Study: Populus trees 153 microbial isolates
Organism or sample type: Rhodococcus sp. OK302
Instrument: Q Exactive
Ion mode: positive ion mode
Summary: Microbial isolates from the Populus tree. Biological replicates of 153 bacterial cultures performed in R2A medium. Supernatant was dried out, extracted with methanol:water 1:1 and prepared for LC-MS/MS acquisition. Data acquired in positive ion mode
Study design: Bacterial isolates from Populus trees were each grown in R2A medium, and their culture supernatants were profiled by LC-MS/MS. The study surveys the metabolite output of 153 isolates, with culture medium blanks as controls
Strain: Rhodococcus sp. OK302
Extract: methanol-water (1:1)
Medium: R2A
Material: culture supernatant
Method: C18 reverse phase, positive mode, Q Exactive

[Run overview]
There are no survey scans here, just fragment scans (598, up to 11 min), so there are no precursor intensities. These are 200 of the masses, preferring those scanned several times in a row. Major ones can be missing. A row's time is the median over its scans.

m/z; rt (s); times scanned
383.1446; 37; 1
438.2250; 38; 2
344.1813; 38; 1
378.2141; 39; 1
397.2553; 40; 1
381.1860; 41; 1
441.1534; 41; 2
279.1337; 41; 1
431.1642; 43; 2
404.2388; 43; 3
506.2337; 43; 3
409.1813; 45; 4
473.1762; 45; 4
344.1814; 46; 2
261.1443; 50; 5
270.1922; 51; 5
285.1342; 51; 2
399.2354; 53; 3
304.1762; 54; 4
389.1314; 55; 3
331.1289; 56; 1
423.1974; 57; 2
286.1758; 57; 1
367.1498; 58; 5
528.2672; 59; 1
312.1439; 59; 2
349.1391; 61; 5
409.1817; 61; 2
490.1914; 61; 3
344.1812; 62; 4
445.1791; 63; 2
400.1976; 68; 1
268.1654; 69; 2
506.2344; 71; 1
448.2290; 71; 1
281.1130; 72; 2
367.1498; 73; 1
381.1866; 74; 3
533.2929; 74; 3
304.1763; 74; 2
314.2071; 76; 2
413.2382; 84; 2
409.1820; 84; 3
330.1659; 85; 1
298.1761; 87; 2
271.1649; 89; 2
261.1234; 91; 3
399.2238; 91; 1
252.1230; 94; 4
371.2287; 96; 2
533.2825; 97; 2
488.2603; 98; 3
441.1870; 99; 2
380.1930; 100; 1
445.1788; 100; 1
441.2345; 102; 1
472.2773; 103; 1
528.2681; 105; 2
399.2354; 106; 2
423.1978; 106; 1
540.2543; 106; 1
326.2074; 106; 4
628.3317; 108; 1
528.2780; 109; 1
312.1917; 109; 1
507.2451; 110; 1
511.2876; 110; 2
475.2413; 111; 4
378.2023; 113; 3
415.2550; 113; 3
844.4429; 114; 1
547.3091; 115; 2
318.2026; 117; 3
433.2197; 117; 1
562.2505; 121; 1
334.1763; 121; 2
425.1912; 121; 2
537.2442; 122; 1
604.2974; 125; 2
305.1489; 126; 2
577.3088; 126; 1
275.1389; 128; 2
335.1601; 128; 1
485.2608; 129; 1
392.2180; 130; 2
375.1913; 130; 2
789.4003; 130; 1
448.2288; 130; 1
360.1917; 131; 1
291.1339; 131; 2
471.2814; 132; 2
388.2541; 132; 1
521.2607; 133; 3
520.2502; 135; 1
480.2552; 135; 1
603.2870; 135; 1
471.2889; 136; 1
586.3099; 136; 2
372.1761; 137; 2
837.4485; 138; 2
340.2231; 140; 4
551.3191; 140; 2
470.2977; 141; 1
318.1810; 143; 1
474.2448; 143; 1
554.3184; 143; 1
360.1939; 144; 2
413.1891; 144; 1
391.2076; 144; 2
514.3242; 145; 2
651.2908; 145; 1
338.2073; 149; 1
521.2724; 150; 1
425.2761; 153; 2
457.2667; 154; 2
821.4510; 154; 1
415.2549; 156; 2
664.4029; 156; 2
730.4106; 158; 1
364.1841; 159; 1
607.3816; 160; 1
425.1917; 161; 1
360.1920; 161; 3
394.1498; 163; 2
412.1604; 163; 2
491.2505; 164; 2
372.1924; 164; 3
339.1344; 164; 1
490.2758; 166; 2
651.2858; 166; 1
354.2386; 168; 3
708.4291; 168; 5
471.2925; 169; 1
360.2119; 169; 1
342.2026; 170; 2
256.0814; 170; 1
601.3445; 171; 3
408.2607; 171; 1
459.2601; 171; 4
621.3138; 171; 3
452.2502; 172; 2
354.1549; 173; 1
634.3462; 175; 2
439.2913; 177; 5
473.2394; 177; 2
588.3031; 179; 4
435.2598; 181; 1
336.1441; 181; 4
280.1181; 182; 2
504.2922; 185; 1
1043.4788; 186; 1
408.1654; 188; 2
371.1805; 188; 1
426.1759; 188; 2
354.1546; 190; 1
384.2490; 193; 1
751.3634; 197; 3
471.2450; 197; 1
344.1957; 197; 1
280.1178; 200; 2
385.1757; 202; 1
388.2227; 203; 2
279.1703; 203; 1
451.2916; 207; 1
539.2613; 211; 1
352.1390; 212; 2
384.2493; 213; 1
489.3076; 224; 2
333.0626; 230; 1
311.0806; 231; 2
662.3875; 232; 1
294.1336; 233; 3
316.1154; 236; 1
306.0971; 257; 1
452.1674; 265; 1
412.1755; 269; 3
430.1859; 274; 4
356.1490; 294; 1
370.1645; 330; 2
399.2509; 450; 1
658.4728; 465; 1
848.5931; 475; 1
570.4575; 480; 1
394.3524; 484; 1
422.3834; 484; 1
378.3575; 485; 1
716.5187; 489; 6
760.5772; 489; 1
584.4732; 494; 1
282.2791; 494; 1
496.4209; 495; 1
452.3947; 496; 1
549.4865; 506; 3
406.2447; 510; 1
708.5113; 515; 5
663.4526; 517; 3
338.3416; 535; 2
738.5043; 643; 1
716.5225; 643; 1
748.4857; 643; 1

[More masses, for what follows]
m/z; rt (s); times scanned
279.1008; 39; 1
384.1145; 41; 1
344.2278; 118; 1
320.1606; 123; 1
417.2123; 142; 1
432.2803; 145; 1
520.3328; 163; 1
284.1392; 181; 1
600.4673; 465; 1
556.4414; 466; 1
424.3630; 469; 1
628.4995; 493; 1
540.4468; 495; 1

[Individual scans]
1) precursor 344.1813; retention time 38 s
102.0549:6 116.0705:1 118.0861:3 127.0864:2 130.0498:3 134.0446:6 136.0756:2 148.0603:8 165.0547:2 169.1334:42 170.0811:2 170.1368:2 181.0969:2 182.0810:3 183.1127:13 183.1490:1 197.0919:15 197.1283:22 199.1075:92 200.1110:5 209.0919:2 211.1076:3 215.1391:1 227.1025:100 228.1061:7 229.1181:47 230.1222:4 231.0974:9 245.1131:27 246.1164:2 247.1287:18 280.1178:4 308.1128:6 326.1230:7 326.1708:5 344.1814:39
[M+H]+ of C15H25N3O6; a weak lead is Pro-Glu-Val, CC(C)C(NC(=O)C(CCC(=O)O)NC(=O)C1CCCN1)C(=O)O or something close to it.
Peaks:
- 102.0549 = C4H8NO2+
- 134.0446 = C4H8NO4+
- 148.0603 = C5H10NO4+
- 169.1334 = C9H17N2O+
- 183.1127 = C9H15N2O2+
- 197.0919 = C9H13N2O3+
- 197.1283 = C10H17N2O2+
- 199.1075 = C9H15N2O3+
- 227.1025 = C10H15N2O4+
- 229.1181 = C10H17N2O4+
- 231.0974 = C9H15N2O5+
- 245.1131 = C10H17N2O5+ loss of C5H9NO
- 247.1287 = C10H19N2O5+ loss of C5H7NO
- 326.1708 = C15H24N3O5+ loss of H2O
- 344.1814 = C15H26N3O6+ precursor
Ranked candidates for C15H25N3O6 [M+H]+:
- Pro-Glu-Val, CC(C)C(NC(=O)C(CCC(=O)O)NC(=O)C1CCCN1)C(=O)O: 0.26
- none of these: 0.74

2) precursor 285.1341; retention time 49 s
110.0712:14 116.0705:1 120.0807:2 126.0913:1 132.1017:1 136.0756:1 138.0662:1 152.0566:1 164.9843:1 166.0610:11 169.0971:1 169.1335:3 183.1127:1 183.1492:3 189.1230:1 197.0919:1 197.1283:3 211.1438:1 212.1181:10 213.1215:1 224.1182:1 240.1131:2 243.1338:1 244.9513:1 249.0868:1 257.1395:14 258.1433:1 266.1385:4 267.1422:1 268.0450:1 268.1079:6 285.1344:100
[M+H]+ of C15H16N4O2; a weak lead is CYCLO(-HIS-PHE), O=C1NC(Cc2cnc[nH]2)C(=O)NC1Cc1ccccc1 or something close to it.
Peaks:
- 110.0712 = C5H8N3+
- 116.0705 = C5H10NO2+
- 120.0807 = C8H10N+
- 126.0913 = C7H12NO+
- 138.0662 = C6H8N3O+
- 166.0610 = C7H8N3O2+
- 169.0971 = C8H13N2O2+
- 212.1181 = C13H14N3+ loss of C2H3NO2
- 224.1182 = C14H14N3+ loss of CH3NO2
- 240.1131 = C14H14N3O+ loss of CH3NO
- 257.1395 = C14H17N4O+ loss of CO
- 268.1079 = C15H14N3O2+ loss of NH3
- 285.1344 = C15H17N4O2+ precursor

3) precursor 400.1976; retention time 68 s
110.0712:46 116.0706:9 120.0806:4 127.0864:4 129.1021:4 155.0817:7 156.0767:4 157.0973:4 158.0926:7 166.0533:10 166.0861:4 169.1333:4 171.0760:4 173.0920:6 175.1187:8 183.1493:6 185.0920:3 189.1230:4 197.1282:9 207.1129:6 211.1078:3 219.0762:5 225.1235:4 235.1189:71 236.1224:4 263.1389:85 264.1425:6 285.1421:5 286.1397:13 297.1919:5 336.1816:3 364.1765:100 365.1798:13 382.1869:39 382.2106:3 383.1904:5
[M+H]+ of C20H25N5O4; a weak lead is NC(Cc1cnc[nH]1)C(=O)N1CCCC1C(=O)NC(Cc1ccccc1)C(=O)O or something close to it.
Peaks:
- 110.0712 = C5H8N3+
- 116.0706 = C5H10NO2+
- 127.0864 = C6H11N2O+
- 155.0817 = C7H11N2O2+
- 157.0973 = C7H13N2O2+
- 158.0926 = C6H12N3O2+
- 169.1333 = C9H17N2O+
- 173.0920 = C7H13N2O3+
- 175.1187 = C6H15N4O2+
- 183.1493 = C10H19N2O+
- 189.1230 = C8H17N2O3+
- 197.1282 = C10H17N2O2+
- 207.1129 = C11H15N2O2+
- 219.0762 = C11H11N2O3+
- 235.1189 = C11H15N4O2+
- 263.1389 = C14H19N2O3+
- 364.1765 = C20H22N5O2+ loss of 2 H2O
- 382.1869 = C20H24N5O3+ loss of H2O

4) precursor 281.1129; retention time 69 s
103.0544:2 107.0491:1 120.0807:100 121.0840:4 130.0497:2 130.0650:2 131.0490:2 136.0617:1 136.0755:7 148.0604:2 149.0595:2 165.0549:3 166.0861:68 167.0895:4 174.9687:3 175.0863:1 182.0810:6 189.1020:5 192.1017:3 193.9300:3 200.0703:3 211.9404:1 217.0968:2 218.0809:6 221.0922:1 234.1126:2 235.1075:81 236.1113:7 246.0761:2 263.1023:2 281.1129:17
Level 3: C13H16N2O5 | [M+H]+ | Asp-Phe or isomer | c1ccccc1CC(NC(=O)C(N)CC(=O)O)C(=O)O.
Peaks:
- 103.0544 = C8H7+
- 120.0807 = C8H10N+
- 130.0650 = C9H8N+
- 131.0490 = C9H7O+
- 149.0595 = C9H9O2+
- 166.0861 = C9H12NO2+
- 175.0863 = C10H11N2O+
- 200.0703 = C12H10NO2+
- 217.0968 = C12H13N2O2+ loss of CH2O2 + H2O
- 221.0922 = C11H13N2O3+ loss of C2H4O2
- 235.1075 = C12H15N2O3+ loss of CH2O2
- 246.0761 = C13H12NO4+ loss of H2O + NH3
- 281.1129 = C13H17N2O5+ precursor

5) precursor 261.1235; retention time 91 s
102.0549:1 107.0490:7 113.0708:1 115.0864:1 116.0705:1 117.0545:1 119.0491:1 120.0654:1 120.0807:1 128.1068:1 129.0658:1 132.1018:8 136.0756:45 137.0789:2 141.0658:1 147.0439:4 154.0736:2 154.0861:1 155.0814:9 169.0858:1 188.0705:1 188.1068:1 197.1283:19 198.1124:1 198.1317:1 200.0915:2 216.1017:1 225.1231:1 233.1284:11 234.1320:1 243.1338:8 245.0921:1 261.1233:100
cyclo(tyrosyl-prolyl), O=C1NC(Cc2ccc(O)cc2)C(=O)N2CCCC12 or a close isomer (C14H16N2O3, [M+H]+).
Peaks:
- 107.0490 = C7H7O+
- 136.0756 = C8H10NO+
- 147.0439 = C9H7O2+
- 155.0814 = C7H11N2O2+
- 233.1284 = C13H17N2O2+ loss of CO
- 261.1233 = C14H17N2O3+ precursor
Ranked candidates for C14H16N2O3 [M+H]+:
- cyclo(tyrosyl-prolyl), O=C1NC(Cc2ccc(O)cc2)C(=O)N2CCCC12: 0.50
- none of these: 0.50

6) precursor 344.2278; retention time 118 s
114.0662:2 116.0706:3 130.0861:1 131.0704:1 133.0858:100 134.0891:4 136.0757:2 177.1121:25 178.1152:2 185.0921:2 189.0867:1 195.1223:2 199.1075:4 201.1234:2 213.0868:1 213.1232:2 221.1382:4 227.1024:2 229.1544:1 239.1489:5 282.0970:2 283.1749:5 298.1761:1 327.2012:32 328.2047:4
[M+NH4]+ of C14H30O8, probably heptaethylene glycol, OCCOCCOCCOCCOCCOCCOCCO.
Peaks:
- 133.0858 = C6H13O3+ (piece *CCOCCOCCO)
- 177.1121 = C8H17O4+ (piece *CCOCCOCCOCCO)
- 239.1489 = C10H23O6+ (piece *OCCOCCOCCOCCOCCO)
- 283.1749 = C12H27O7+ (piece *OCCOCCOCCOCCOCCOCCO)
- 327.2012 = C14H31O8+ loss of NH3
Ranked candidates for C14H30O8 [M+NH4]+:
- heptaethylene glycol, OCCOCCOCCOCCOCCOCCOCCO: 0.80
- none of these: 0.20

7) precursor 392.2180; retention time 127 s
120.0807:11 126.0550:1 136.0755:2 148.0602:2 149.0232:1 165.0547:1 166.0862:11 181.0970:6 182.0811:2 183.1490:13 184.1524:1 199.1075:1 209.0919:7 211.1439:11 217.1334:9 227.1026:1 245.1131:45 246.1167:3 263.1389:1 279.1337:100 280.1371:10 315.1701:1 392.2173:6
[M+H]+ of C20H29N3O5; a weak lead is Ile-Pro-Tyr, CCC(C)C(N)C(=O)N1CCCC1C(=O)NC(Cc1ccc(O)cc1)C(=O)O or something close to it.
Peaks:
- 120.0807 = C8H10N+
- 166.0862 = C9H12NO2+
- 181.0970 = C9H13N2O2+
- 183.1490 = C10H19N2O+
- 209.0919 = C10H13N2O3+
- 211.1439 = C11H19N2O2+
- 217.1334 = C13H17N2O+
- 245.1131 = C10H17N2O5+
- 279.1337 = C14H19N2O4+
- 392.2173 = C20H30N3O5+ precursor
Ranked candidates for C20H29N3O5 [M+H]+:
- Ile-Pro-Tyr, CCC(C)C(N)C(=O)N1CCCC1C(=O)NC(Cc1ccc(O)cc1)C(=O)O: 0.16
- Leu-Pro-Tyr, CC(C)CC(N)C(=O)N1CCCC1C(=O)NC(Cc1ccc(O)cc1)C(=O)O: 0.11
- none of these: 0.73

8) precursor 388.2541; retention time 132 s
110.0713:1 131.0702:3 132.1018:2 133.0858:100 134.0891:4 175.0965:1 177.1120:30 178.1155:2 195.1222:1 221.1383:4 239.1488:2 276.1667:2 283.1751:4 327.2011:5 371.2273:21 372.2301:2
[M+NH4]+ of C16H34O9: Octaethylene glycol, OCCOCCOCCOCCOCCOCCOCCOCCO. Class: Organooxygen compounds.
Peaks:
- 133.0858 = C6H13O3+ (piece *CCOCCOCCO)
- 177.1120 = C8H17O4+ (piece *CCOCCOCCOCCO)
- 283.1751 = C12H27O7+ (piece *OCCOCCOCCOCCOCCOCCO)
- 327.2011 = C14H31O8+ (piece *OCCOCCOCCOCCOCCOCCOCCO)
- 371.2273 = C16H35O9+ loss of NH3
Ranked candidates for C16H34O9 [M+NH4]+:
- Octaethylene glycol, OCCOCCOCCOCCOCCOCCOCCOCCO: 0.92
- none of these: 0.08

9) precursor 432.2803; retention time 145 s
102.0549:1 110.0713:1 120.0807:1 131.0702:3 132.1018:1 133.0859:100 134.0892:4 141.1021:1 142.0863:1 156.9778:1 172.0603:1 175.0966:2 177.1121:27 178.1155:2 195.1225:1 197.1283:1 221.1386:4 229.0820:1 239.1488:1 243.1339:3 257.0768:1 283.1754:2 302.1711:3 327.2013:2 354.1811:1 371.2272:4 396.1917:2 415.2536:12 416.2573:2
[M+NH4]+ of C18H38O10: Nonaethylene glycol, OCCOCCOCCOCCOCCOCCOCCOCCOCCO.
Peaks:
- 133.0859 = C6H13O3+ (piece *CCOCCOCCO)
- 177.1121 = C8H17O4+ (piece *CCOCCOCCOCCO)
- 415.2536 = C18H39O10+ loss of NH3
Ranked candidates for C18H38O10 [M+NH4]+:
- Nonaethylene glycol, OCCOCCOCCOCCOCCOCCOCCOCCOCCO: 0.91
- none of these: 0.09

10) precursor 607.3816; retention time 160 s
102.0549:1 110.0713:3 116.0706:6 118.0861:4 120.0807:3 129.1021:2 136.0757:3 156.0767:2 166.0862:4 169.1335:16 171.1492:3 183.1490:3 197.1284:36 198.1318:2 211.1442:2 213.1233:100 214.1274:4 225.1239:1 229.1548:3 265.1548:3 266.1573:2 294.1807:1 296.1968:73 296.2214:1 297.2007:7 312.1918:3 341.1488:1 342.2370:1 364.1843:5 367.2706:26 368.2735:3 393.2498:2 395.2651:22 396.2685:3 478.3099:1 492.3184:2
[M+H]+ of C30H50N6O7; a weak lead is CC(C)C(NC(=O)C1CCCN1)C(=O)NC(C(=O)NC(C(=O)N1CCCC1C(=O)N1CCCC1C(=O)O)C(C)C)C(C)C or something close to it.
Peaks:
- 116.0706 = C5H10NO2+
- 169.1335 = C9H17N2O+
- 197.1284 = C10H17N2O2+
- 213.1233 = C10H17N2O3+
- 296.1968 = C15H26N3O3+
- 364.1843 = C13H26N5O7+
- 395.2651 = C20H35N4O4+

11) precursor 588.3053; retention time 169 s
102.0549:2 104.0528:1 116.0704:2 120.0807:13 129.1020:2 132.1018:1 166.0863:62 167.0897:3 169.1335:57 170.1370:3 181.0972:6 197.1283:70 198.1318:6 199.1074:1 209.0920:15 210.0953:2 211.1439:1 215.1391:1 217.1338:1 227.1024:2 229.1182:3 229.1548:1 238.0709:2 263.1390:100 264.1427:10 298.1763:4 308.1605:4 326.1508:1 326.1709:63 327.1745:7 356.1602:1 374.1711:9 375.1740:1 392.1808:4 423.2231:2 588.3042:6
[M+H]+ of C29H41N5O8; probably CC(C)C(NC(=O)C1CCCN1)C(=O)NC(CCC(=O)O)C(=O)N1CCCC1C(=O)NC(Cc1ccccc1)C(=O)O or a near isomer. Class: Polypeptides.
Peaks:
- 120.0807 = C8H10N+
- 166.0863 = C9H12NO2+
- 169.1335 = C9H17N2O+
- 181.0972 = C9H13N2O2+
- 197.1283 = C10H17N2O2+
- 209.0920 = C10H13N2O3+
- 263.1390 = C14H19N2O3+
- 298.1763 = C14H24N3O4+
- 308.1605 = C15H22N3O4+
- 326.1709 = C15H24N3O5+
- 374.1711 = C19H24N3O5+
- 392.1808 = C19H26N3O6+
- 588.3042 = C29H42N5O8+ precursor

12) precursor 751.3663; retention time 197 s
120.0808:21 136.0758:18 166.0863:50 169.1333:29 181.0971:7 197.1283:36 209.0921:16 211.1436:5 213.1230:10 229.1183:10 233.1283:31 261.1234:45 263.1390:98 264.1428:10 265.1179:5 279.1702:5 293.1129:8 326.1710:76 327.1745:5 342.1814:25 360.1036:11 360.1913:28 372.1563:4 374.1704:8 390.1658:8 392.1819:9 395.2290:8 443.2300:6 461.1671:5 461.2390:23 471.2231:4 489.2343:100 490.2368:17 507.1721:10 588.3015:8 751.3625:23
[M+H]+ of C38H50N6O10; probably CC(C)C(NC(=O)C1CCCN1C(=O)C(N)Cc1ccc(O)cc1)C(=O)NC(CCC(=O)O)C(=O)N1CCCC1C(=O)NC(Cc1ccccc1)C(=O)O or a near isomer. Class: Carboxylic acids and derivatives.
Peaks:
- 120.0808 = C8H10N+
- 136.0758 = C8H10NO+
- 166.0863 = C9H12NO2+
- 169.1333 = C9H17N2O+
- 181.0971 = C9H13N2O2+
- 197.1283 = C10H17N2O2+
- 209.0921 = C10H13N2O3+
- 211.1436 = C11H19N2O2+
- 213.1230 = C10H17N2O3+
- 229.1183 = C10H17N2O4+
- 233.1283 = C13H17N2O2+
- 261.1234 = C14H17N2O3+
- 263.1390 = C14H19N2O3+
- 265.1179 = C13H17N2O4+
- 279.1702 = C15H23N2O3+
- 293.1129 = C14H17N2O5+
- 326.1710 = C15H24N3O5+
- 342.1814 = C19H24N3O3+
- 360.1913 = C19H26N3O4+
- 372.1563 = C19H22N3O5+
- 374.1704 = C19H24N3O5+
- 390.1658 = C19H24N3O6+
- 392.1819 = C19H26N3O6+
- 443.2300 = C23H31N4O5+
- 461.1671 = C21H25N4O8+
- 489.2343 = C24H33N4O7+
- 507.1721 = C22H27N4O10+
- 588.3015 = C29H42N5O8+
- 751.3625 = C38H51N6O10+ precursor

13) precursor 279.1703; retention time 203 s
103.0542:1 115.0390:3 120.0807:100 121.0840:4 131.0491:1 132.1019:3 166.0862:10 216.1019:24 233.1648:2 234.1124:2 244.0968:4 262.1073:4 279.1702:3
[M+H]+ of C15H22N2O3; a weak lead is 2-[[(2S)-2-amino-3-phenylpropanoyl]amino]hexanoic acid, CCCCC(NC(=O)C(N)Cc1ccccc1)C(=O)O or something close to it.
Peaks:
- 120.0807 = C8H10N+
- 166.0862 = C9H12NO2+
- 216.1019 = C13H14NO2+
- 279.1702 = C15H23N2O3+ precursor

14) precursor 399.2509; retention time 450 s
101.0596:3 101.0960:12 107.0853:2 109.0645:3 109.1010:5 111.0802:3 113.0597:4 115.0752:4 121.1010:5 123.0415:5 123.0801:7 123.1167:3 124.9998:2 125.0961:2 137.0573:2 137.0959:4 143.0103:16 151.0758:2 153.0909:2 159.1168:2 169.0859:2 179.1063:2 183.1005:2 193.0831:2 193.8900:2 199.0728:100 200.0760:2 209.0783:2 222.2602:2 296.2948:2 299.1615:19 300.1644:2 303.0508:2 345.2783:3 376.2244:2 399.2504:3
[M+H]+ of C18H39O7P: Tri(butoxyethyl)phosphate, CCCCOCCOP(=O)(OCCOCCCC)OCCOCCCC.
Peaks:
- 101.0960 = C6H13O+ (piece *CCOCCCC)
- 109.1010 = C8H13+
- 113.0597 = C6H9O2+
- 121.1010 = C9H13+
- 123.0801 = C8H11O+
- 143.0103 = C2H8O5P+
- 199.0728 = C6H16O5P+
- 299.1615 = C12H28O6P+ (piece *OP(=O)(OCCOCCCC)OCCOCCCC)
- 399.2504 = C18H40O7P+ precursor
Ranked candidates for C18H39O7P [M+H]+:
- Tri(butoxyethyl)phosphate, CCCCOCCOP(=O)(OCCOCCCC)OCCOCCCC: 0.90
- none of these: 0.10

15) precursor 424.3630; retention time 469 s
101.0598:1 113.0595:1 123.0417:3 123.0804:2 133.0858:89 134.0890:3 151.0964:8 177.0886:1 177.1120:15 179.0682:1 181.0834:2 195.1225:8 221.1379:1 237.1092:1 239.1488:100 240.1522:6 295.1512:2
[M+NH4]+ of C22H46O6; probably Laureth-5, CCCCCCCCCCCCOCCOCCOCCOCCOCCO or a near isomer. Class: Organooxygen compounds.
Peaks:
- 151.0964 = C6H15O4+
- 195.1225 = C8H19O5+
- 239.1488 = C10H23O6+
Ranked candidates for C22H46O6 [M+NH4]+:
- Laureth-5, CCCCCCCCCCCCOCCOCCOCCOCCOCCO: 0.44
- CCCCCCCCCCC(C)OCCOCCOCCOCCOCCO: 0.17
- CCCCCCCCCC(CC)OCCOCCOCCOCCOCCO: 0.04
- CCCCCCCC(CCCC)OCCOCCOCCOCCOCCO: 0.03
- none of these: 0.32

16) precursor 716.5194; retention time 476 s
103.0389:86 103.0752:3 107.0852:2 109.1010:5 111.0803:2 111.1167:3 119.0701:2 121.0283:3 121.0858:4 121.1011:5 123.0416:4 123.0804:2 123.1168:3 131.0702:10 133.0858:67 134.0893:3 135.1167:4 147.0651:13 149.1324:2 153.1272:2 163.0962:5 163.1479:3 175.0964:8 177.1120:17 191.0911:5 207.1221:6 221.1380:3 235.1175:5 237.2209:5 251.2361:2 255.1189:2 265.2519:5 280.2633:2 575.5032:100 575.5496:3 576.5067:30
Level 3: PE 34:2 | C39H74NO8P | [M+H]+. Sum composition; the individual chains are not resolved.
Peaks:
- 103.0389 = C4H7O3+
- 109.1010 = C8H13+
- 121.0858 = C5H13O3+
- 121.1011 = C9H13+
- 131.0702 = C6H11O3+
- 135.1167 = C10H15+
- 147.0651 = C6H11O4+
- 163.0962 = C7H15O4+
- 175.0964 = C8H15O4+
- 191.0911 = C8H15O5+
- 207.1221 = C9H19O5+
- 237.2209 = C16H29O+
- 265.2519 = C18H33O+
- 575.5032 = C37H67O4+

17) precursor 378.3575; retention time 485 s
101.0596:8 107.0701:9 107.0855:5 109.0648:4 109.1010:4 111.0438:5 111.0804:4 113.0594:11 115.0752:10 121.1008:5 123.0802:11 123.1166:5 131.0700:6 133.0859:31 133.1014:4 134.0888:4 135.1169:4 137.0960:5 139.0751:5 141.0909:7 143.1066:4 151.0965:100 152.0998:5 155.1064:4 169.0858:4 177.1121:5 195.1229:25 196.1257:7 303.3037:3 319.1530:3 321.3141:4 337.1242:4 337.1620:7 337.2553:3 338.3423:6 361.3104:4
[M+NH4]+ of C21H44O4; a weak lead is 2-[2-(2-pentadecoxyethoxy)ethoxy]ethanol, CCCCCCCCCCCCCCCOCCOCCOCCO or something close to it.
Peaks:
- 101.0596 = C5H9O2+
- 107.0701 = C4H11O3+
- 107.0855 = C8H11+
- 109.0648 = C7H9O+
- 109.1010 = C8H13+
- 111.0804 = C7H11O+
- 113.0594 = C6H9O2+
- 115.0752 = C6H11O2+
- 121.1008 = C9H13+
- 123.0802 = C8H11O+
- 123.1166 = C9H15+
- 131.0700 = C6H11O3+
- 133.1014 = C10H13+
- 137.0960 = C9H13O+
- 141.0909 = C8H13O2+
- 151.0965 = C6H15O4+

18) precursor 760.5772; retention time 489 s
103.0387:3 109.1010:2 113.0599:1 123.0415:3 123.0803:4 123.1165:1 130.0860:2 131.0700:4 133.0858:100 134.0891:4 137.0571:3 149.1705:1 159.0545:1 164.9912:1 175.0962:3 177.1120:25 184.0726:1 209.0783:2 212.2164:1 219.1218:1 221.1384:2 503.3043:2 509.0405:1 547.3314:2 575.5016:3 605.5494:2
[M+NH4]+ of C38H78O13; a weak lead is CCCCCCCCCCCCCCOCCOCCOCCOCCOCCOCCOCCOCCOCCOCCOCCOCCO or something close to it.
Peaks:
- 123.0803 = C8H11O+
- 131.0700 = C6H11O3+
- 133.0858 = C6H13O3+
- 177.1120 = C8H17O4+

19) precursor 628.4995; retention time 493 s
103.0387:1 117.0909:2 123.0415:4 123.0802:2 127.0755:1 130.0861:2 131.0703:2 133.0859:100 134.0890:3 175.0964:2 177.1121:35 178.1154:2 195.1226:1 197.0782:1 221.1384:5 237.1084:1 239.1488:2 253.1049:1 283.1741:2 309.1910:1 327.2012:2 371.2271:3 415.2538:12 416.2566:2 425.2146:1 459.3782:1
[M+NH4]+ of C32H66O10; a weak lead is CCCCCCCCCCCCCCOCCOCCOCCOCCOCCOCCOCCOCCOCCO or something close to it. Class: Organooxygen compounds.
Peaks:
- 133.0859 = C6H13O3+
- 177.1121 = C8H17O4+
- 221.1384 = C10H21O5+
- 415.2538 = C18H39O10+

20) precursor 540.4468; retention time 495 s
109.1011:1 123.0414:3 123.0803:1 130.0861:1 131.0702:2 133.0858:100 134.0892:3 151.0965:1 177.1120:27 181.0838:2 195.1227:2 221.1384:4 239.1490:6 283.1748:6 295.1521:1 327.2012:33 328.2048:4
[M+NH4]+ of C28H58O8; a weak lead is CCCCCCCCCCCCCCOCCOCCOCCOCCOCCOCCOCCO or something close to it.
Peaks:
- 239.1490 = C10H23O6+
- 283.1748 = C12H27O7+
- 327.2012 = C14H31O8+

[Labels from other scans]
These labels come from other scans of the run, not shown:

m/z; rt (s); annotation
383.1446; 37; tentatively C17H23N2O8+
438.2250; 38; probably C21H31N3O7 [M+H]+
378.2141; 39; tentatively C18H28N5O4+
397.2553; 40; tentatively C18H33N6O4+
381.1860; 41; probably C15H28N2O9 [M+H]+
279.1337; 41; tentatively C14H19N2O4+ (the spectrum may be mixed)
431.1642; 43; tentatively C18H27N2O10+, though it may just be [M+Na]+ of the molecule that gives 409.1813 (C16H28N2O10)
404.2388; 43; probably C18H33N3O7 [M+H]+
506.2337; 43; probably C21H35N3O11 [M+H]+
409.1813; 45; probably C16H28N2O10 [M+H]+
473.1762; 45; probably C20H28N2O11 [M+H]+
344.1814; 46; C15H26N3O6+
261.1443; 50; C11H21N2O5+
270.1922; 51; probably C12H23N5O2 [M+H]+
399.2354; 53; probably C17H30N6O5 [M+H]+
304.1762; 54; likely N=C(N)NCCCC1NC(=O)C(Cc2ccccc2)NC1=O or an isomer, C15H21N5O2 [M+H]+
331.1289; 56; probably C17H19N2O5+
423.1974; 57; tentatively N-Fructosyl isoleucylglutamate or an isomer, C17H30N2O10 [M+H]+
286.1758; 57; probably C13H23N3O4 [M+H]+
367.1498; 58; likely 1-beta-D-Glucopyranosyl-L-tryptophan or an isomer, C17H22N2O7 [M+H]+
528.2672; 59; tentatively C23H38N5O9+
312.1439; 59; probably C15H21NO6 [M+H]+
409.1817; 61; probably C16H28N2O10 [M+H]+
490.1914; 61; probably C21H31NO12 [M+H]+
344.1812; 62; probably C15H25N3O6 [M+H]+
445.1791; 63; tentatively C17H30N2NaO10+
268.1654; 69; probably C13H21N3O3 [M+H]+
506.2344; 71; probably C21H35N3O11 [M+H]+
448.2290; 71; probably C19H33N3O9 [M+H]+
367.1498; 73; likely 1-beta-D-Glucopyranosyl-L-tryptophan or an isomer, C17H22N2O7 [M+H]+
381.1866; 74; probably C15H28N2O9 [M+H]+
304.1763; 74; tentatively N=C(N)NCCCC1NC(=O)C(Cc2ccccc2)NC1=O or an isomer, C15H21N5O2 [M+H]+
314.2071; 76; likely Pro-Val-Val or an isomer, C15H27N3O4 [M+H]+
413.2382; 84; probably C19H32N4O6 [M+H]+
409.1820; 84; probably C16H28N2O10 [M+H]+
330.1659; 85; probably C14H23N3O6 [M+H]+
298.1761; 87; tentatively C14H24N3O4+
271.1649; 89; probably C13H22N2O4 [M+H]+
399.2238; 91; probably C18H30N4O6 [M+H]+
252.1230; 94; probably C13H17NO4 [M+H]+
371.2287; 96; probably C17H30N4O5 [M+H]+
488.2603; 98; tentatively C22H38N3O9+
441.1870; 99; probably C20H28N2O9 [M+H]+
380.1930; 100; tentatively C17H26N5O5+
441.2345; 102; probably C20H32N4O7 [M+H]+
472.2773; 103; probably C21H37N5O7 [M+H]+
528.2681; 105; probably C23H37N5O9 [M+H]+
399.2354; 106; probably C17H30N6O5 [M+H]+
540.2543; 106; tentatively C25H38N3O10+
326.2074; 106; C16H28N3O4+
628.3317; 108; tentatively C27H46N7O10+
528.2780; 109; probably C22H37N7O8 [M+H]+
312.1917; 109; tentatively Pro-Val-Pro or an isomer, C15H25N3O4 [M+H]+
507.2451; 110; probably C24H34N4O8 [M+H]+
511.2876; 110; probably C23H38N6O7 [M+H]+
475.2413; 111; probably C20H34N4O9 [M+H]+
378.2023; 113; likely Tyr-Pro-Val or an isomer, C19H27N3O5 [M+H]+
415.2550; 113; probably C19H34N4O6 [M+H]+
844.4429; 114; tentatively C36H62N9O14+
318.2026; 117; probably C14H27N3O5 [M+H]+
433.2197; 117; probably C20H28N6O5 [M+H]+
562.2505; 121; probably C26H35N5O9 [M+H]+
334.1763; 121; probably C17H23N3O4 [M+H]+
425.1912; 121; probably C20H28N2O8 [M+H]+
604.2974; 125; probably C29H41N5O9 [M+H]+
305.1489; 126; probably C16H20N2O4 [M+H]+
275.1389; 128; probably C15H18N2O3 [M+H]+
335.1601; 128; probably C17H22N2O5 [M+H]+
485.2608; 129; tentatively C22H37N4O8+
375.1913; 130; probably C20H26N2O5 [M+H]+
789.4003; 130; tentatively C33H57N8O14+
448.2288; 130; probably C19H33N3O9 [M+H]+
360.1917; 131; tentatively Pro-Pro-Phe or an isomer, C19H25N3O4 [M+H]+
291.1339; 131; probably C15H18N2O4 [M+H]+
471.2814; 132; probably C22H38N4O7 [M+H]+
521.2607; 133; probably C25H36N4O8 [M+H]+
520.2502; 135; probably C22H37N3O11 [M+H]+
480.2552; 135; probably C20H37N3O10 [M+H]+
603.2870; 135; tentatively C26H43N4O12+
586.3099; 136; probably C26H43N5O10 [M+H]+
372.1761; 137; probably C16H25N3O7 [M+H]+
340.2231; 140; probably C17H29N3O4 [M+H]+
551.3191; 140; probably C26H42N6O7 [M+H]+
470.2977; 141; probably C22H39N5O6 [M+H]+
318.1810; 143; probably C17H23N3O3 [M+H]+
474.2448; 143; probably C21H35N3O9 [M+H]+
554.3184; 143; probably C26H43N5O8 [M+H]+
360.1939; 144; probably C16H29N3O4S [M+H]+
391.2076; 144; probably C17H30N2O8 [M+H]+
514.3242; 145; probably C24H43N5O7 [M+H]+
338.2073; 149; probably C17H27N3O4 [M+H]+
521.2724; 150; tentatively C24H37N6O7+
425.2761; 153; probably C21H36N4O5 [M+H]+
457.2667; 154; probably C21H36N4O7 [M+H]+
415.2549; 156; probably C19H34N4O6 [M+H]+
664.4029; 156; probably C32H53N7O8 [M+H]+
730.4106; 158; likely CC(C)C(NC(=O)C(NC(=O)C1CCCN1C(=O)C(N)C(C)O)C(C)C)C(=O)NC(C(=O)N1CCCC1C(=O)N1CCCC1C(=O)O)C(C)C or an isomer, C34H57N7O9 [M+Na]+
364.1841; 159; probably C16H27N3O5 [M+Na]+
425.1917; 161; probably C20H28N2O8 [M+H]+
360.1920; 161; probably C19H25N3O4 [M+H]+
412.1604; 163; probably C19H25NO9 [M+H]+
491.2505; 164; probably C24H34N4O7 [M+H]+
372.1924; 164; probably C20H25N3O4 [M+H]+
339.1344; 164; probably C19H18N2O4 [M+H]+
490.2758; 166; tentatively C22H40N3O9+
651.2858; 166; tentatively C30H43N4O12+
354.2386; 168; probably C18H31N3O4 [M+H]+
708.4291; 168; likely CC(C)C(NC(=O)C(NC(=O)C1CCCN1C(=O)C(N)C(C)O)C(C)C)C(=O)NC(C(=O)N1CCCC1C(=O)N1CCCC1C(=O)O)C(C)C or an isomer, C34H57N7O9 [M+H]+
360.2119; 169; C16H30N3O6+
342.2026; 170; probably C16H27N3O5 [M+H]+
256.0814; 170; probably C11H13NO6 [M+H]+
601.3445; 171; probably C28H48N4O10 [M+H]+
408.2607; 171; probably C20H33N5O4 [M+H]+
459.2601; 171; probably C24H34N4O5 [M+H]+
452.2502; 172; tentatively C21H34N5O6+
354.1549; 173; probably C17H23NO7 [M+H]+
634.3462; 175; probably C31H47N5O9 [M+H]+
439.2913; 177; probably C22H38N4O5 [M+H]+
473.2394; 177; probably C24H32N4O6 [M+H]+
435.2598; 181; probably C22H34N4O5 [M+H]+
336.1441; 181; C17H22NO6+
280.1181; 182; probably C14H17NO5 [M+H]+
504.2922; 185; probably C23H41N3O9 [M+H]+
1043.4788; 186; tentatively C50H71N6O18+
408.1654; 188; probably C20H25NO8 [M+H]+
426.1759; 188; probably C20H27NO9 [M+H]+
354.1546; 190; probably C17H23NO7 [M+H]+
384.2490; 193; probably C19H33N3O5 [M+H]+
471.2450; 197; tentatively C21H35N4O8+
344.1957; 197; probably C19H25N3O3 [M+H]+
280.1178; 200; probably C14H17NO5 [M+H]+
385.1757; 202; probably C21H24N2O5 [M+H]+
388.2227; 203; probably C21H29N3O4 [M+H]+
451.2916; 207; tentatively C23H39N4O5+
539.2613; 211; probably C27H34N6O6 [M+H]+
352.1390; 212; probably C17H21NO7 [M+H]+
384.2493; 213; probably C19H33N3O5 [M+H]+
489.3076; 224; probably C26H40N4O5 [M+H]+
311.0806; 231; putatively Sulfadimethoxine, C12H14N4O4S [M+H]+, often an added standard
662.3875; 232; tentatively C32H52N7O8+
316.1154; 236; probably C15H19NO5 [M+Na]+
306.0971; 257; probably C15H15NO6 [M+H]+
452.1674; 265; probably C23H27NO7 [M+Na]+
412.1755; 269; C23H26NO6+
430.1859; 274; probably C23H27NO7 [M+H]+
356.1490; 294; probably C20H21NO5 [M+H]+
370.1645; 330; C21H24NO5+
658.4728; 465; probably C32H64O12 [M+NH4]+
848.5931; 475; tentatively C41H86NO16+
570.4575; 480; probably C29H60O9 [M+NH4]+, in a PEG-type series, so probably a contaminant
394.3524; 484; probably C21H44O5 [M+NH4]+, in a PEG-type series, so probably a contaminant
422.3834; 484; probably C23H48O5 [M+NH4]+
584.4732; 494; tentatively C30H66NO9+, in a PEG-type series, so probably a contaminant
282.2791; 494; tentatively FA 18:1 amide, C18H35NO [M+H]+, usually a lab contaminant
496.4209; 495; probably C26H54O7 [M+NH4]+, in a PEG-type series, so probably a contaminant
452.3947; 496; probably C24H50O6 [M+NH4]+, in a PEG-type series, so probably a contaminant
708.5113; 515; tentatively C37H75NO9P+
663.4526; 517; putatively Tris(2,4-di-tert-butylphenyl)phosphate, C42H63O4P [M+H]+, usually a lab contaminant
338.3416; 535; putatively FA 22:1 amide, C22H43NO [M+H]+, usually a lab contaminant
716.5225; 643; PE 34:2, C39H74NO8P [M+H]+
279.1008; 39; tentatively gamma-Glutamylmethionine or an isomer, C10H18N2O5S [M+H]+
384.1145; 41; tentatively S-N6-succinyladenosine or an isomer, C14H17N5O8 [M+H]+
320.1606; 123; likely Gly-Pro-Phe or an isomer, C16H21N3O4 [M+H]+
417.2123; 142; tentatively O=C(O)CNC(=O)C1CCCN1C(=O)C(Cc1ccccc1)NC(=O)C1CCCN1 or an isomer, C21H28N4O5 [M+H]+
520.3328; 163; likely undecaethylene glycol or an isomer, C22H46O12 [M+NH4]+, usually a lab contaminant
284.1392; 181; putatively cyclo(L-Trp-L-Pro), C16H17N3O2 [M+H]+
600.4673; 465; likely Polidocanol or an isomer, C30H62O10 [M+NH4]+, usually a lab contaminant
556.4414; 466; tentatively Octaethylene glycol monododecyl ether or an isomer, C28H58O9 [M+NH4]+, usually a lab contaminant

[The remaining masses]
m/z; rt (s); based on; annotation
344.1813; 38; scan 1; tentatively Pro-Glu-Val or an isomer, C15H25N3O6 [M+H]+
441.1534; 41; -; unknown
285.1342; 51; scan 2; tentatively CYCLO(-HIS-PHE) or an isomer, C15H16N4O2 [M+H]+
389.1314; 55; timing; probably [M+Na]+ of the molecule that gives 367.1498 (likely 1-beta-D-Glucopyranosyl-L-tryptophan or an isomer)
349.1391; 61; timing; probably [M+H-H2O]+ of the molecule that gives 367.1498 (likely 1-beta-D-Glucopyranosyl-L-tryptophan or an isomer)
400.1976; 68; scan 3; tentatively NC(Cc1cnc[nH]1)C(=O)N1CCCC1C(=O)NC(Cc1ccccc1)C(=O)O or an isomer, C20H25N5O4 [M+H]+
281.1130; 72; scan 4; tentatively Asp-Phe or an isomer, C13H16N2O5 [M+H]+
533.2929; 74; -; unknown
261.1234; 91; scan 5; cyclo(tyrosyl-prolyl) or an isomer, C14H16N2O3 [M+H]+
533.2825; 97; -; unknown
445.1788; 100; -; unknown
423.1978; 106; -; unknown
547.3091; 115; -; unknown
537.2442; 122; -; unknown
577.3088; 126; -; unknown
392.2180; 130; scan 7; tentatively Ile-Pro-Tyr or an isomer, C20H29N3O5 [M+H]+
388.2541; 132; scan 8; Octaethylene glycol, C16H34O9 [M+NH4]+, usually a lab contaminant
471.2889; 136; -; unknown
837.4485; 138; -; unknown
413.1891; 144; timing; probably [M+Na]+ of the molecule that gives 391.2076 (C17H30N2O8)
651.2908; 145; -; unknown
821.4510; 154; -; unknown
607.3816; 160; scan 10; tentatively CC(C)C(NC(=O)C1CCCN1)C(=O)NC(C(=O)NC(C(=O)N1CCCC1C(=O)N1CCCC1C(=O)O)C(C)C)C(C)C or an isomer, C30H50N6O7 [M+H]+
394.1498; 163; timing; probably [M+H-H2O]+ of the molecule that gives 412.1604 (C19H25NO9)
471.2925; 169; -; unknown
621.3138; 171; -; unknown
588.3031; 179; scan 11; likely CC(C)C(NC(=O)C1CCCN1)C(=O)NC(CCC(=O)O)C(=O)N1CCCC1C(=O)NC(Cc1ccccc1)C(=O)O or an isomer, C29H41N5O8 [M+H]+
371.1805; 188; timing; probably [M+NH4]+ of the molecule that gives 354.1546 (C17H23NO7)
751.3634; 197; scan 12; likely CC(C)C(NC(=O)C1CCCN1C(=O)C(N)Cc1ccc(O)cc1)C(=O)NC(CCC(=O)O)C(=O)N1CCCC1C(=O)NC(Cc1ccccc1)C(=O)O or an isomer, C38H50N6O10 [M+H]+
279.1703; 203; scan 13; tentatively 2-[[(2S)-2-amino-3-phenylpropanoyl]amino]hexanoic acid or an isomer, C15H22N2O3 [M+H]+
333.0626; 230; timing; probably [M+Na]+ of the molecule that gives 311.0806 (putatively Sulfadimethoxine), often an added standard
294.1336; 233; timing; probably [M+H]+ of the molecule that gives 316.1154 (C15H19NO5)
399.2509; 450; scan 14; Tri(butoxyethyl)phosphate, C18H39O7P [M+H]+, usually a lab contaminant
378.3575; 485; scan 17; tentatively 2-[2-(2-pentadecoxyethoxy)ethoxy]ethanol or an isomer, C21H44O4 [M+NH4]+, usually a lab contaminant
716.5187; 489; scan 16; PE 34:2, C39H74NO8P [M+H]+
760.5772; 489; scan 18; tentatively CCCCCCCCCCCCCCOCCOCCOCCOCCOCCOCCOCCOCCOCCOCCOCCOCCO or an isomer, C38H78O13 [M+NH4]+, usually a lab contaminant
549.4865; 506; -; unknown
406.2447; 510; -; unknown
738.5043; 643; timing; probably [M+Na]+ of the molecule that gives 716.5225 (PE 34:2)
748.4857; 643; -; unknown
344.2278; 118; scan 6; likely heptaethylene glycol, C14H30O8 [M+NH4]+, usually a lab contaminant
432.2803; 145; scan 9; Nonaethylene glycol, C18H38O10 [M+NH4]+, usually a lab contaminant
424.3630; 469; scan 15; likely Laureth-5 or an isomer, C22H46O6 [M+NH4]+, usually a lab contaminant
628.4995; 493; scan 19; tentatively CCCCCCCCCCCCCCOCCOCCOCCOCCOCCOCCOCCOCCOCCO or an isomer, C32H66O10 [M+NH4]+, usually a lab contaminant
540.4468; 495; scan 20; tentatively CCCCCCCCCCCCCCOCCOCCOCCOCCOCCOCCOCCO or an isomer, C28H58O8 [M+NH4]+, usually a lab contaminant

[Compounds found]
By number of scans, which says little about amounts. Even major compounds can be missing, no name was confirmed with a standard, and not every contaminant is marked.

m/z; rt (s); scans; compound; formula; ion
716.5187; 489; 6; PE 34:2; C39H74NO8P; [M+H]+
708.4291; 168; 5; likely CC(C)C(NC(=O)C(NC(=O)C1CCCN1C(=O)C(N)C(C)O)C(C)C)C(=O)NC(C(=O)N1CCCC1C(=O)N1CCCC1C(=O)O)C(C)C or an isomer; C34H57N7O9; [M+H]+
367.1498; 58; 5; likely 1-beta-D-Glucopyranosyl-L-tryptophan or an isomer; C17H22N2O7; [M+H]+
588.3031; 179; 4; likely CC(C)C(NC(=O)C1CCCN1)C(=O)NC(CCC(=O)O)C(=O)N1CCCC1C(=O)NC(Cc1ccccc1)C(=O)O or an isomer; C29H41N5O8; [M+H]+
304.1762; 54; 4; likely N=C(N)NCCCC1NC(=O)C(Cc2ccccc2)NC1=O or an isomer; C15H21N5O2; [M+H]+
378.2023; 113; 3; likely Tyr-Pro-Val or an isomer; C19H27N3O5; [M+H]+
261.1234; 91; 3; cyclo(tyrosyl-prolyl) or an isomer; C14H16N2O3; [M+H]+
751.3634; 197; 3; likely CC(C)C(NC(=O)C1CCCN1C(=O)C(N)Cc1ccc(O)cc1)C(=O)NC(CCC(=O)O)C(=O)N1CCCC1C(=O)NC(Cc1ccccc1)C(=O)O or an isomer; C38H50N6O10; [M+H]+
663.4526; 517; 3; putatively Tris(2,4-di-tert-butylphenyl)phosphate, usually a lab contaminant; C42H63O4P; [M+H]+
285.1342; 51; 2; tentatively CYCLO(-HIS-PHE) or an isomer; C15H16N4O2; [M+H]+
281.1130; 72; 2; tentatively Asp-Phe or an isomer; C13H16N2O5; [M+H]+
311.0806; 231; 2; putatively Sulfadimethoxine, often an added standard; C12H14N4O4S; [M+H]+
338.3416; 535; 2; putatively FA 22:1 amide, usually a lab contaminant; C22H43NO; [M+H]+
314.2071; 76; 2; likely Pro-Val-Val or an isomer; C15H27N3O4; [M+H]+
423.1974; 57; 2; tentatively N-Fructosyl isoleucylglutamate or an isomer; C17H30N2O10; [M+H]+
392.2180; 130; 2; tentatively Ile-Pro-Tyr or an isomer; C20H29N3O5; [M+H]+
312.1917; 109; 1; tentatively Pro-Val-Pro or an isomer; C15H25N3O4; [M+H]+
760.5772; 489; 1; tentatively CCCCCCCCCCCCCCOCCOCCOCCOCCOCCOCCOCCOCCOCCOCCOCCOCCO or an isomer, usually a lab contaminant; C38H78O13; [M+NH4]+
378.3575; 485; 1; tentatively 2-[2-(2-pentadecoxyethoxy)ethoxy]ethanol or an isomer, usually a lab contaminant; C21H44O4; [M+NH4]+
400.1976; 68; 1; tentatively NC(Cc1cnc[nH]1)C(=O)N1CCCC1C(=O)NC(Cc1ccccc1)C(=O)O or an isomer; C20H25N5O4; [M+H]+
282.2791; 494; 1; tentatively FA 18:1 amide, usually a lab contaminant; C18H35NO; [M+H]+
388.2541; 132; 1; Octaethylene glycol, usually a lab contaminant; C16H34O9; [M+NH4]+
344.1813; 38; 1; tentatively Pro-Glu-Val or an isomer; C15H25N3O6; [M+H]+
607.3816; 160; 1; tentatively CC(C)C(NC(=O)C1CCCN1)C(=O)NC(C(=O)NC(C(=O)N1CCCC1C(=O)N1CCCC1C(=O)O)C(C)C)C(C)C or an isomer; C30H50N6O7; [M+H]+
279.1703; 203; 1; tentatively 2-[[(2S)-2-amino-3-phenylpropanoyl]amino]hexanoic acid or an isomer; C15H22N2O3; [M+H]+
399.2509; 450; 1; Tri(butoxyethyl)phosphate, usually a lab contaminant; C18H39O7P; [M+H]+
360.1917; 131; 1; tentatively Pro-Pro-Phe or an isomer; C19H25N3O4; [M+H]+
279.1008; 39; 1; tentatively gamma-Glutamylmethionine or an isomer; C10H18N2O5S; [M+H]+
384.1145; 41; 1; tentatively S-N6-succinyladenosine or an isomer; C14H17N5O8; [M+H]+
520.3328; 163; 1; likely undecaethylene glycol or an isomer, usually a lab contaminant; C22H46O12; [M+NH4]+
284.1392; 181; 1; putatively cyclo(L-Trp-L-Pro); C16H17N3O2; [M+H]+
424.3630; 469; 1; likely Laureth-5 or an isomer, usually a lab contaminant; C22H46O6; [M+NH4]+
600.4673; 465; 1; likely Polidocanol or an isomer, usually a lab contaminant; C30H62O10; [M+NH4]+
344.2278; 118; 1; likely heptaethylene glycol, usually a lab contaminant; C14H30O8; [M+NH4]+
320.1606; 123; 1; likely Gly-Pro-Phe or an isomer; C16H21N3O4; [M+H]+
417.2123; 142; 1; tentatively O=C(O)CNC(=O)C1CCCN1C(=O)C(Cc1ccccc1)NC(=O)C1CCCN1 or an isomer; C21H28N4O5; [M+H]+
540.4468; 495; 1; tentatively CCCCCCCCCCCCCCOCCOCCOCCOCCOCCOCCOCCO or an isomer, usually a lab contaminant; C28H58O8; [M+NH4]+
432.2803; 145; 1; Nonaethylene glycol, usually a lab contaminant; C18H38O10; [M+NH4]+
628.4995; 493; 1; tentatively CCCCCCCCCCCCCCOCCOCCOCCOCCOCCOCCOCCOCCOCCO or an isomer, usually a lab contaminant; C32H66O10; [M+NH4]+
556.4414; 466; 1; tentatively Octaethylene glycol monododecyl ether or an isomer, usually a lab contaminant; C28H58O9; [M+NH4]+